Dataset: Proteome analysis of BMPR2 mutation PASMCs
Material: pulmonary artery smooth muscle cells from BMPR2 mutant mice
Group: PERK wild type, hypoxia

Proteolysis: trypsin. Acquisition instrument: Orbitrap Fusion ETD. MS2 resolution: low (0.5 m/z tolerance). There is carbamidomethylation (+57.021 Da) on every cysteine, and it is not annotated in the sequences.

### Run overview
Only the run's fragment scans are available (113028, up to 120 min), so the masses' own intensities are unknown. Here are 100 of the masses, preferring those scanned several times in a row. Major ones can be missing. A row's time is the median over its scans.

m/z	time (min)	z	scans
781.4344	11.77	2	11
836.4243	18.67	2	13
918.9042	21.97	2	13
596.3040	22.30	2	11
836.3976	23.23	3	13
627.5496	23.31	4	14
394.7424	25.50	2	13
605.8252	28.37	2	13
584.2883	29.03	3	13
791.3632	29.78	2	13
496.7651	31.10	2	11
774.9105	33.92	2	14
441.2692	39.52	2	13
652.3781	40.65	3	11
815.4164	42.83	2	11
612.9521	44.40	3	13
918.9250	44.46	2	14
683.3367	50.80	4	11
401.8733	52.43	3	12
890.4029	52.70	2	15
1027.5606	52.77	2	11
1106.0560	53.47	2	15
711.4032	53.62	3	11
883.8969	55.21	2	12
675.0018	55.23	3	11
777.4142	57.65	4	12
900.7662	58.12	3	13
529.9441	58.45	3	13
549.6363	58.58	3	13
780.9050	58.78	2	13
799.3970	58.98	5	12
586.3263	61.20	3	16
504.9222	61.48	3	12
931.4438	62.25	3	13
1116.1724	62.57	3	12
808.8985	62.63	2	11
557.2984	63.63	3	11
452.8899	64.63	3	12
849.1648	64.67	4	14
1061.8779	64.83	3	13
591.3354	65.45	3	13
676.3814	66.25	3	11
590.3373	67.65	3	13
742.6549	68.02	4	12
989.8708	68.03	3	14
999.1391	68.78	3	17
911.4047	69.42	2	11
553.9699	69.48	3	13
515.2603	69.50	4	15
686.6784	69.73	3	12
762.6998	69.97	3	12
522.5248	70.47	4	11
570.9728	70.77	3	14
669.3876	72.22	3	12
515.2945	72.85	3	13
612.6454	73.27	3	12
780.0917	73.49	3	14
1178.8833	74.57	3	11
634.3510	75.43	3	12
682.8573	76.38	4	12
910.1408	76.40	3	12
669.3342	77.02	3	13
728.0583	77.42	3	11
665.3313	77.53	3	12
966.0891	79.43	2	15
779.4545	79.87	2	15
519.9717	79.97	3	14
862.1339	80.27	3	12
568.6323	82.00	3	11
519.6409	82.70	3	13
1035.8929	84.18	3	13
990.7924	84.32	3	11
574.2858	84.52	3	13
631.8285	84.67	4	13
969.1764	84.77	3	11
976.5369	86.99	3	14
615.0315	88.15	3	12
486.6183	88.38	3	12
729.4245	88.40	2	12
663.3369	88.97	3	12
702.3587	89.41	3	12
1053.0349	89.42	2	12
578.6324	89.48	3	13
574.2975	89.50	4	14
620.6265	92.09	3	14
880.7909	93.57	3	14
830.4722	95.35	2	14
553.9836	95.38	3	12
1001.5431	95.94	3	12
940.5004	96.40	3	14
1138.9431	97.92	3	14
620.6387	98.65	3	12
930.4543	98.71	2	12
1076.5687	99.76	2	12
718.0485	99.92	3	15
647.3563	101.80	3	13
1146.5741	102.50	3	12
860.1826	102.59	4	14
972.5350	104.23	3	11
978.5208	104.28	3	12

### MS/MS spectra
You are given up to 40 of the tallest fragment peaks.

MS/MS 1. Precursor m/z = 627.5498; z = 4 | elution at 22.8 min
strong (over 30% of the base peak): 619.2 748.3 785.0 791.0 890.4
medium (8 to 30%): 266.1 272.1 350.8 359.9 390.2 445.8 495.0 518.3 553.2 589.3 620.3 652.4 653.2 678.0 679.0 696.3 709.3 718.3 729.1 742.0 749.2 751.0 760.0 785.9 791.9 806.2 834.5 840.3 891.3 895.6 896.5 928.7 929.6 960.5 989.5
Matched peaks:
ion	m/z
b2	266.1
y6²⁺	359.9
y3	390.2
y8²⁺	445.8
y4	518.3
b5	553.2
y5	589.3
y17³⁺	619.2
b6 or y18³⁺	652.4
y12²⁺	678.0
y19³⁺	696.3
b7	709.3
y6	718.3
y13²⁺	742.0
y21³⁺	748.3
b14-H2O²⁺	751.0
b14²⁺	760.0
y22³⁺	791.0
y14²⁺	806.2
y15²⁺	834.5
b8	840.3
y8	890.4
y8 M+1	891.3
b17²⁺	895.6
y17²⁺	928.7
y9	989.5
Candidate: HQGVMVGMGQKDSYVGDEAQSKR
How sure: 0.99
From: Actin, cytoplasmic 2 (Actg1, P63260) (or a close relative)

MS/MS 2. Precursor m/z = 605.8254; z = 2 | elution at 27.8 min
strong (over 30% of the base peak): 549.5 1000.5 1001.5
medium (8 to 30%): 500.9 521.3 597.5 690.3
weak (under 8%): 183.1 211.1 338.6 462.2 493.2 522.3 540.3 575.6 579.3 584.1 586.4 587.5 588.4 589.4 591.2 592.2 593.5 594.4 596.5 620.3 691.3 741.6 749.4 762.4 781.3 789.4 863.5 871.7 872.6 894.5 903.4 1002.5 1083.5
Matched peaks:
ion	m/z
a2	183.1
b2	211.1
y4	462.2
y9²⁺	500.9
b5	521.3
b5 M+1	522.3
y10²⁺	549.5
y5	591.2
y5 M+1	592.2
b6	620.3
y6	690.3
y6 M+1	691.3
b7	749.4
y7	789.4
y8	903.4
y9	1000.5
y9 M+1	1001.5
Candidate: LPPNVVEESAR
How sure: 0.99
From: Alpha-2-macroglobulin (A2M, Q7SIH1, Bos taurus), a common contaminant

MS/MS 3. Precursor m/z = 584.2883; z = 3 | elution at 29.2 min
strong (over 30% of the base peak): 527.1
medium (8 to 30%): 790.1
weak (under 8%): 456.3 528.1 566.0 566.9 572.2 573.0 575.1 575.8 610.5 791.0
Matched peaks:
ion	m/z
y13³⁺	527.1
y13²⁺	790.1
Candidate: TAPFDSRFPNQNQTK
How sure: 0.60
From: Cytochrome c oxidase subunit 6B1 (Cox6b1, P56391), if the peptide is right

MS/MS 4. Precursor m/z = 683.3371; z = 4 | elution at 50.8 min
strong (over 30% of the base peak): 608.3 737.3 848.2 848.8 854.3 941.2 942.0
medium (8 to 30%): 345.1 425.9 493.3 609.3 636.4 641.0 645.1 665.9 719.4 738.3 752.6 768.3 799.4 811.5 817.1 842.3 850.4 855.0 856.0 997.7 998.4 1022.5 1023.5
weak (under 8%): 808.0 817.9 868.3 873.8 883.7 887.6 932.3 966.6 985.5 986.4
Matched peaks:
ion	m/z
y7²⁺	425.9
y4	493.3
y5	608.3
y5 M+1	609.3
y6-H2O	719.4
y6	737.3
y6 M+1	738.3
y13²⁺	752.6
y19³⁺	768.3
b7	799.4
y14-H2O²⁺	808.0
y14²⁺	817.1
b14²⁺	848.2
y7	850.4
y21³⁺	854.3
b15²⁺	883.7
b16²⁺	941.2
y16²⁺	966.6
b8	985.5
b17²⁺	997.7
y17-NH3²⁺ or y17-H2O²⁺	1022.5
Candidate: AVEEKIEWLESHQDADIEDFKAK
How sure: 0.99
From: Endoplasmic reticulum chaperone BiP (Hspa5, P20029)

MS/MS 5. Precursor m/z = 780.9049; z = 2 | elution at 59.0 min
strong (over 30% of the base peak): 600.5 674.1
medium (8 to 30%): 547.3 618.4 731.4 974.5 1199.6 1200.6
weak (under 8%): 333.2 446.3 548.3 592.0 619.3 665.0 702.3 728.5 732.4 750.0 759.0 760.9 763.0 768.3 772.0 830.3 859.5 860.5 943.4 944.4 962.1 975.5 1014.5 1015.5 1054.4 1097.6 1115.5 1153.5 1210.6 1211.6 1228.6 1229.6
Matched peaks:
ion	m/z
y3	333.2
y4	446.3
y5	547.3
y5 M+1	548.3
y11²⁺	600.5
y6	618.4
y6 M+1	619.3
y12²⁺	674.1
b6	702.3
y7	731.4
y7 M+1	732.4
precursor-H2O²⁺	772.0
b7	830.3
y8	859.5
y8 M+1	860.5
b8	943.4
b8 M+1	944.4
y9	974.5
y9 M+1	975.5
b9	1014.5
b9 M+1	1015.5
b10-H2O	1097.6
b10	1115.5
y11	1199.6
y11 M+1	1200.6
b11-H2O	1210.6
b11	1228.6
b11 M+1	1229.6
Candidate: VDFPQDQLATLTGR
How sure: 0.99
From: Malate dehydrogenase, mitochondrial (Mdh2, P08249)

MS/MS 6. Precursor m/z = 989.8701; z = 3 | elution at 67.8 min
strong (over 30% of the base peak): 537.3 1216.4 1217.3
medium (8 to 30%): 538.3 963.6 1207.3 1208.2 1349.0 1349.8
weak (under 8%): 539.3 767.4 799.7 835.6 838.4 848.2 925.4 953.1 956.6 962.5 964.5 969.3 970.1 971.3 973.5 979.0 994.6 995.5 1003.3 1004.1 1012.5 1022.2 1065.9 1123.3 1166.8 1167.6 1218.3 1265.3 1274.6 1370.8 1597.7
Matched peaks:
ion	m/z
y5	537.3
b9	767.4
y8	838.4
y9	925.4
b11	963.6
b11 M+1	964.5
b21²⁺	979.0
y20²⁺	1003.3
y10	1012.5
b22²⁺	1022.2
b24²⁺	1123.3
b25²⁺	1166.8
b26-H2O²⁺ or y25-NH3²⁺	1207.3
b26²⁺	1216.4
y12	1274.6
b29²⁺	1349.0
b16	1370.8
y15	1597.7
Candidate: KPAAGLSAAPVPPAAAPLLDFSSDSVPPAPR
How sure: 0.90
From: Reticulon-4 (Rtn4, Q99P72)

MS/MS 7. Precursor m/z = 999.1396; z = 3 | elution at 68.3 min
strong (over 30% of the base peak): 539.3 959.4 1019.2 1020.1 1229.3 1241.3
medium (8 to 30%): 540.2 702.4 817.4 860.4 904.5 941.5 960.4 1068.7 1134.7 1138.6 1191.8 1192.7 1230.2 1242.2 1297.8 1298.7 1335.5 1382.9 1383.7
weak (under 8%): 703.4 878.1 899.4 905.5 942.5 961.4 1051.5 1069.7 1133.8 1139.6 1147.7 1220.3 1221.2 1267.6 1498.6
Matched peaks:
ion	m/z
y5	539.3
y5 M+1	540.2
y6	702.4
y6 M+1	703.4
y7	817.4
b9	860.4
y15²⁺	878.1
y8	904.5
y8 M+1	905.5
b10-H2O	941.5
b10-H2O M+1	942.5
b10	959.4
b10 M+1	960.4
y18²⁺	1019.2
y9	1051.5
y19²⁺	1068.7
y10	1138.6
y10 M+1	1139.6
b22²⁺	1147.7
y21²⁺	1191.8
b23²⁺	1229.3
y22²⁺	1241.3
y11	1267.6
y23²⁺	1297.8
b26²⁺	1382.9
Candidate: SGDAAIVDMVPGKPMCVESFSDYPPLGR
How sure: 0.99
From: Elongation factor 1-alpha 1 (Eef1a1, P10126)

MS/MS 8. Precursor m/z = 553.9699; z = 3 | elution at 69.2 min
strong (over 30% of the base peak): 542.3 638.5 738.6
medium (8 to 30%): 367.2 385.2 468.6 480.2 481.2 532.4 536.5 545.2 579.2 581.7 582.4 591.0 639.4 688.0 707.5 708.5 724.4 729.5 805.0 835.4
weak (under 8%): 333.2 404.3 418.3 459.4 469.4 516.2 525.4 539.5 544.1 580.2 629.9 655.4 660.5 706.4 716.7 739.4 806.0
Matched peaks:
ion	m/z
y3	333.2
b4-H2O	367.2
b4	385.2
b8-H2O²⁺	404.3
y7²⁺	418.3
y4	480.2
y4 M+1	481.2
y9²⁺	525.4
b10-H2O²⁺	532.4
y5	579.2
y5 M+1	580.2
b11²⁺	591.0
y11²⁺	638.5
b12-H2O²⁺	655.4
y12²⁺	688.0
b7-H2O	706.4
y6	707.5
y6 M+1	708.5
b7	724.4
y13-H2O²⁺	729.5
y13²⁺	738.6
y7	835.4
Candidate: ALTVPELTQQVFDAK
How sure: 0.99
From: Tubulin beta-5 chain (Tubb5, P99024)

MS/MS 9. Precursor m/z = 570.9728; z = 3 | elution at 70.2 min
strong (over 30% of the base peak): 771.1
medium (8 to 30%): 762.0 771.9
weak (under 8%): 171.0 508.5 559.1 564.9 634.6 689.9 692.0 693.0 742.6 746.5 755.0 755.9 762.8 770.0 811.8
Matched peaks:
ion	m/z
y13²⁺	742.6
y14-H2O²⁺	762.0
y14²⁺	771.1
Candidate: GIGTDEATIIDIVTHR
How sure: 0.90
From: Annexin A6 (Anxa6, P14824)

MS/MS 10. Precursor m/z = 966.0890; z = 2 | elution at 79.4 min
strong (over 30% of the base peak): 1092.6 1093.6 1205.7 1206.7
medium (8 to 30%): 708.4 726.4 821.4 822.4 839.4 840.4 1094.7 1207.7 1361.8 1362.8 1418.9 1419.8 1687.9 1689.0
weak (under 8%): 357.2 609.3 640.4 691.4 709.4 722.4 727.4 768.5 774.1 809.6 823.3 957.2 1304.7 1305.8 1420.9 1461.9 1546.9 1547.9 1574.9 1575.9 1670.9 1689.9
Matched peaks:
ion	m/z
b7-H2O	609.3
y6	640.4
b8-H2O	708.4
b8	726.4
b8 M+1	727.4
y7	768.5
y15²⁺	774.1
y16²⁺	809.6
b9-H2O	821.4
b9-H2O M+1	822.4
b9	839.4
b9 M+1	840.4
precursor-H2O²⁺	957.2
y10	1092.6
y10 M+1	1093.6
y11	1205.7
y11 M+1	1206.7
y12	1304.7
y12 M+1	1305.8
y13	1361.8
b14	1362.8
y14	1418.9
y14 M+1	1419.8
b15	1461.9
b16	1574.9
b16 M+1	1575.9
b17-NH3	1670.9
b17	1687.9
b17 M+1	1689.0
Candidate: VTIAQGGVLPNIQAVLLPK
How sure: 0.99
From: Histone H2A type 1-B (H2ac4, C0HKE1) (or a close relative)

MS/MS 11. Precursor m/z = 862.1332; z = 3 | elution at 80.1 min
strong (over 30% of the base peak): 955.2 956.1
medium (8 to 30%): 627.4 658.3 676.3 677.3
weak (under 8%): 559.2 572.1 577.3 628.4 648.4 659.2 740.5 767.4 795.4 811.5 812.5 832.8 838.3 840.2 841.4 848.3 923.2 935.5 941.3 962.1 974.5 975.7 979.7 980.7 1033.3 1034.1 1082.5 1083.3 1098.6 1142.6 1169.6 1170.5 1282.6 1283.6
Matched peaks:
ion	m/z
b6	577.3
y6	627.4
y6 M+1	628.4
b7-H2O	658.3
b7-H2O M+1	659.2
b7	676.3
b7 M+1	677.3
y7	740.5
y8	811.5
y8 M+1	812.5
y19²⁺	955.2
y9	974.5
y9 M+1	975.7
b20²⁺	979.7
y21²⁺	1033.3
y11	1142.6
Candidate: SYAVVGVPPDVMGIGPAYAIPAALQK
How sure: 0.90
From: 3-ketoacyl-CoA thiolase A, peroxisomal (Acaa1a, Q921H8) (or a close relative)

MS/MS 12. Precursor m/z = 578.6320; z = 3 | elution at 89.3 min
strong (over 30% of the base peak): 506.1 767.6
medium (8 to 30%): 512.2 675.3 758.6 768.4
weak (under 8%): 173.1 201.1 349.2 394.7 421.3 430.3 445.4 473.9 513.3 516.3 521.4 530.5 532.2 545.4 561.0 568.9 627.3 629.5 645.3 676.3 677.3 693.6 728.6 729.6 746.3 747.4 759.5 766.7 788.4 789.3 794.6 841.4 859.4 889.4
Matched peaks:
ion	m/z
a2	173.1
b2	201.1
y7²⁺	445.4
y4	512.2
y4 M+1	513.3
b10-H2O²⁺	521.4
b10²⁺	530.5
b5	532.2
b6	645.3
y5	675.3
y5 M+1	676.3
y13-H2O²⁺	758.6
y13²⁺	767.6
y6	788.4
y6 M+1	789.3
y7	889.4
Candidate: SIPAYLAETLYYAMK
How sure: 0.99
From: Annexin A5 (Anxa5, P48036)

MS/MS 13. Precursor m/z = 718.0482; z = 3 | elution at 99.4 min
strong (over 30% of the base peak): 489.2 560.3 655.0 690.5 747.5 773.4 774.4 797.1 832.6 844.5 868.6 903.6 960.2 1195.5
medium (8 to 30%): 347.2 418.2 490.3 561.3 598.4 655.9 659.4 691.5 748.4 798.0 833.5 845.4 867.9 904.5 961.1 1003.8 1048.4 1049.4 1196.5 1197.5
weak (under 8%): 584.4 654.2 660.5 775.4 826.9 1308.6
Matched peaks:
ion	m/z
y3	347.2
y4	418.2
y5	489.2
y5 M+1	490.3
y6	560.3
y6 M+1	561.3
b11²⁺	598.4
b12²⁺	655.0
y7	659.4
y7 M+1	660.5
b13²⁺	690.5
b15²⁺	747.5
y9	773.4
y9 M+1	774.4
b16²⁺	797.1
y17²⁺	826.9
b17²⁺	832.6
y10	844.5
y10 M+1	845.4
b18²⁺	867.9
b19²⁺	903.6
b20²⁺	960.2
b21²⁺	1003.8
b10	1048.4
b10 M+1	1049.4
b11	1195.5
b11 M+1	1196.5
b12	1308.6
Candidate: (ac)-TDAAVSFAKDFLAGGVAAAISK
How sure: 0.98
From: ADP/ATP translocase 2 (Slc25a5, P51881)

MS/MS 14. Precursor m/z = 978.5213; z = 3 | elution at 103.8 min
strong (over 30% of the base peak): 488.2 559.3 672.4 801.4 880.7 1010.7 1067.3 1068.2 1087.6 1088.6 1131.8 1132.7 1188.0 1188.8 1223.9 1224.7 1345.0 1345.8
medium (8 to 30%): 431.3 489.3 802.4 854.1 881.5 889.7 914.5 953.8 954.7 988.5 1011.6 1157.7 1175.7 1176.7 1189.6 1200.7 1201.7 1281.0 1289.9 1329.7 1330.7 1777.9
Matched peaks:
ion	m/z
y4	431.3
y5	488.2
y5 M+1	489.3
y6	559.3
y7	672.4
y8	801.4
y8 M+1	802.4
b17²⁺	854.1
b18-H2O²⁺	880.7
b18²⁺	889.7
y9	914.5
b19²⁺	953.8
b11	988.5
b20²⁺	1010.7
b21²⁺	1067.3
b12	1087.6
b12 M+1	1088.6
b22²⁺	1131.8
b23²⁺	1188.0
b13	1200.7
b13 M+1	1201.7
b24²⁺	1223.9
y24²⁺	1289.9
b14	1329.7
b14 M+1	1330.7
b27²⁺	1345.0
b18	1777.9
Candidate: VGAGAPVYMAAVLEYLTAEILELAGNAAR
How sure: 0.90
From: Histone H2A type 2-A (Hist2h2aa1, Q6GSS7) (or a close relative)

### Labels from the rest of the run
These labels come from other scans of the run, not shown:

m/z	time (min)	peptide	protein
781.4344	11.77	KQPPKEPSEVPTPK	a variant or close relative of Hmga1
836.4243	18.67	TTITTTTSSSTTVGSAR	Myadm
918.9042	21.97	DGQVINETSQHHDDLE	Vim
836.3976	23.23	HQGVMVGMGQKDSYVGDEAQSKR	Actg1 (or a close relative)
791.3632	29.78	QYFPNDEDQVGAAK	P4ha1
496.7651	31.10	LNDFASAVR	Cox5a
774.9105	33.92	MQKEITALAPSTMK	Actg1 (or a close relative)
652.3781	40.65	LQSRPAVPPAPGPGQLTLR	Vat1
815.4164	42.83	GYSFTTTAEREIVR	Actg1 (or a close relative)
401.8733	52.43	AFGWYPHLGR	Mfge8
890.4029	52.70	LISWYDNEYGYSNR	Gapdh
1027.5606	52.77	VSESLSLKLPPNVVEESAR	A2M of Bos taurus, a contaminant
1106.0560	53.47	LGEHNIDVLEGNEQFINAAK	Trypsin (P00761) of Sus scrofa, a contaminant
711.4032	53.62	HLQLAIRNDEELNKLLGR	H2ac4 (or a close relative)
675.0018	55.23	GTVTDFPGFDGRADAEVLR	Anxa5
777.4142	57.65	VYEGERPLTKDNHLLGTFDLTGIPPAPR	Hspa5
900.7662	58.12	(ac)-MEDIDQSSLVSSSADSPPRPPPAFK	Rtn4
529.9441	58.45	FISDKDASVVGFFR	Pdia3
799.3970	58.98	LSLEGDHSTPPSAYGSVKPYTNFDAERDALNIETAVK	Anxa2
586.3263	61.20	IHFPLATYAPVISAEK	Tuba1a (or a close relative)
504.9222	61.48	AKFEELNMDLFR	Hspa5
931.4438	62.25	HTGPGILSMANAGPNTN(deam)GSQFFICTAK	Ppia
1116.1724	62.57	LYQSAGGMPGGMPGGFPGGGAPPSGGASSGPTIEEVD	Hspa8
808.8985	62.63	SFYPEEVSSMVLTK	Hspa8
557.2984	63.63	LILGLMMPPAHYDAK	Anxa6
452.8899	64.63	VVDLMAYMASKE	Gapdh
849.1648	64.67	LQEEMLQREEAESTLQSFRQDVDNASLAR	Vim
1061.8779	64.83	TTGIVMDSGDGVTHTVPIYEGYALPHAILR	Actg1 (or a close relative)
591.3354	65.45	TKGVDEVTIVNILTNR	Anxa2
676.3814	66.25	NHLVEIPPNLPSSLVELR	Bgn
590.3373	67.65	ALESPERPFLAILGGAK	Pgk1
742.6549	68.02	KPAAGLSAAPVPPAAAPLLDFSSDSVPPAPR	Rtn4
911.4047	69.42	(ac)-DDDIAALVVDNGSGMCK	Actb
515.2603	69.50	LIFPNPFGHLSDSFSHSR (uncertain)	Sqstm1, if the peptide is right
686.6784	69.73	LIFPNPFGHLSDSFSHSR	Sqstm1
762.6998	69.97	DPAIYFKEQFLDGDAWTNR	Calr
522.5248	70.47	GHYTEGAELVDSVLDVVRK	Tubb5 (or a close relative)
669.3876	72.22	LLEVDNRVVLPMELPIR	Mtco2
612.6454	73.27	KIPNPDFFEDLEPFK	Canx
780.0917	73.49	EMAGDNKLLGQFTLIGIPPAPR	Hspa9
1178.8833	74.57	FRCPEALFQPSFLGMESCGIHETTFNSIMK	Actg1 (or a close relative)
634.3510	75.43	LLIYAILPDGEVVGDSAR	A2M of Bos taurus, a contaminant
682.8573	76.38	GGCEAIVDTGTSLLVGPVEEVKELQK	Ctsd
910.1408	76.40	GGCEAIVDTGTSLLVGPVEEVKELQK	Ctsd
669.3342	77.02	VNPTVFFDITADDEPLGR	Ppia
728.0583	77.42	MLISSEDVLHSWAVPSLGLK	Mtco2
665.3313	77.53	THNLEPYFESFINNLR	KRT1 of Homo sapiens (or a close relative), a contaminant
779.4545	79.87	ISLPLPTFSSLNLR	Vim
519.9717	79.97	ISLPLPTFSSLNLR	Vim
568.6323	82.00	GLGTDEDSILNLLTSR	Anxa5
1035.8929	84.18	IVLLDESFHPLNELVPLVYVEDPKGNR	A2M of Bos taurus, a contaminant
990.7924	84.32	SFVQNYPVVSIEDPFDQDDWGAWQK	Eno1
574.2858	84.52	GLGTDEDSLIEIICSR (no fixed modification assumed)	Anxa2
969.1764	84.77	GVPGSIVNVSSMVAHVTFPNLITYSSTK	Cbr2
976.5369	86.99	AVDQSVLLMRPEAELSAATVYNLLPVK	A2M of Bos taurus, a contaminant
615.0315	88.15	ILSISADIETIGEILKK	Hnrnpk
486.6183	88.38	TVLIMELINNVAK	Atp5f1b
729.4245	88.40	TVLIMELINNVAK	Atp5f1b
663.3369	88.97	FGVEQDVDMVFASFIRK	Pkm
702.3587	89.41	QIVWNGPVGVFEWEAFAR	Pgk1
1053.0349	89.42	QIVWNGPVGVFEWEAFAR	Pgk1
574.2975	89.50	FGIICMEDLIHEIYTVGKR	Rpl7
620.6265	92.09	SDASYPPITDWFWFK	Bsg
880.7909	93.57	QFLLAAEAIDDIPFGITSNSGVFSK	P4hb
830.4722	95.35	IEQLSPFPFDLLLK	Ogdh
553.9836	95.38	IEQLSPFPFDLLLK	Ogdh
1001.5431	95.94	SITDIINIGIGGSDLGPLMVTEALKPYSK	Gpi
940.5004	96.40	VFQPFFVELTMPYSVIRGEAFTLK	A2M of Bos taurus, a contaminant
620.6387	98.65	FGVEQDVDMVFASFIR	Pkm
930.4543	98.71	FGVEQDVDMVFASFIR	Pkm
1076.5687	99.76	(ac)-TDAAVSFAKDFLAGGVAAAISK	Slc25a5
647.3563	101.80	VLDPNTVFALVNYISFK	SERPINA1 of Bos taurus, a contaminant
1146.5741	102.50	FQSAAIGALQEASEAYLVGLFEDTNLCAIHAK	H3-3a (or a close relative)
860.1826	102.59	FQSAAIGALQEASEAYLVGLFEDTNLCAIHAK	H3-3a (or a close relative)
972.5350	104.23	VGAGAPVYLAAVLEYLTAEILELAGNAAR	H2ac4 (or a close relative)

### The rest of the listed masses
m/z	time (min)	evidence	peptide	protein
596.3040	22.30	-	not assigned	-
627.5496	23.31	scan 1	HQGVMVGMGQKDSYVGDEAQSKR	Actg1 (or a close relative)
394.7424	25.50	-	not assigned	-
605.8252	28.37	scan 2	LPPNVVEESAR	A2M of Bos taurus, a contaminant
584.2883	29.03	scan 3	TAPFDSRFPNQNQTK (uncertain)	Cox6b1, if the peptide is right
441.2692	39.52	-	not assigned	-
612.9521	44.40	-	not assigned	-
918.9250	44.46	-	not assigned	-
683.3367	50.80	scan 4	AVEEKIEWLESHQDADIEDFKAK	Hspa5
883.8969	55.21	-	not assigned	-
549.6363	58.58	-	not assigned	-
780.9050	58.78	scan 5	VDFPQDQLATLTGR	Mdh2
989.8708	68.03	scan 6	KPAAGLSAAPVPPAAAPLLDFSSDSVPPAPR	Rtn4
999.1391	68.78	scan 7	SGDAAIVDMVPGKPMCVESFSDYPPLGR	Eef1a1
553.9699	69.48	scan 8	ALTVPELTQQVFDAK	Tubb5
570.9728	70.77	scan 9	GIGTDEATIIDIVTHR	Anxa6
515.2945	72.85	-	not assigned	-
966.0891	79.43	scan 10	VTIAQGGVLPNIQAVLLPK	H2ac4 (or a close relative)
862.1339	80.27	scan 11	SYAVVGVPPDVMGIGPAYAIPAALQK	Acaa1a (or a close relative)
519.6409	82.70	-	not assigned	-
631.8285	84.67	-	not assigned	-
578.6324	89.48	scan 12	SIPAYLAETLYYAMK	Anxa5
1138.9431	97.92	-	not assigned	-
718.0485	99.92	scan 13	(ac)-TDAAVSFAKDFLAGGVAAAISK	Slc25a5
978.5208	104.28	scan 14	VGAGAPVYMAAVLEYLTAEILELAGNAAR	Hist2h2aa1 (or a close relative)

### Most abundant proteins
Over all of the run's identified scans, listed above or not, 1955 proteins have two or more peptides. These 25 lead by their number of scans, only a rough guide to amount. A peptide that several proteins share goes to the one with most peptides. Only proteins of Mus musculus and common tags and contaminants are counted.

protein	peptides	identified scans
Actin, cytoplasmic 2 (Actg1, P63260)	51	1111
Myosin-9 (Myh9, Q8VDD5)	206	892
Alpha-2-macroglobulin (A2M, Q7SIH1, Bos taurus), a common contaminant	108	857
Vimentin (Vim, P20152)	80	705
Endoplasmic reticulum chaperone BiP (Hspa5, P20029)	56	550
Glyceraldehyde-3-phosphate dehydrogenase (Gapdh, P16858)	38	520
Filamin-A (Flna, Q8BTM8)	127	510
Fibronectin (Fn1, P11276)	101	505
Pyruvate kinase PKM (Pkm, P52480)	57	483
Annexin A2 (Anxa2, P07356)	46	422
Protein disulfide-isomerase (P4hb, P09103)	59	417
Elongation factor 1-alpha 1 (Eef1a1, P10126)	35	386
Alpha-enolase (Eno1, P17182)	46	384
ATP synthase F(1) complex catalytic subunit beta, mitochondrial (Atp5f1b, P56480)	34	378
Endoplasmin (Hsp90b1, P08113)	65	362
Plectin (Plec, Q9QXS1)	181	361
Histone H4 (H4c1, P62806)	18	341
Protein disulfide-isomerase A3 (Pdia3, P27773)	51	328
Albumin (ALB, P02769, Bos taurus), a common contaminant	57	323
Heat shock cognate 71 kDa protein (Hspa8, P63017)	46	283
Calreticulin (Calr, P14211)	40	276
ATP synthase F(1) complex subunit alpha, mitochondrial (Atp5f1a, Q03265)	47	273
Annexin A5 (Anxa5, P48036)	34	258
Prolow-density lipoprotein receptor-related protein 1 (Lrp1, Q91ZX7)	109	253
Prelamin-A/C (Lmna, P48678)	62	252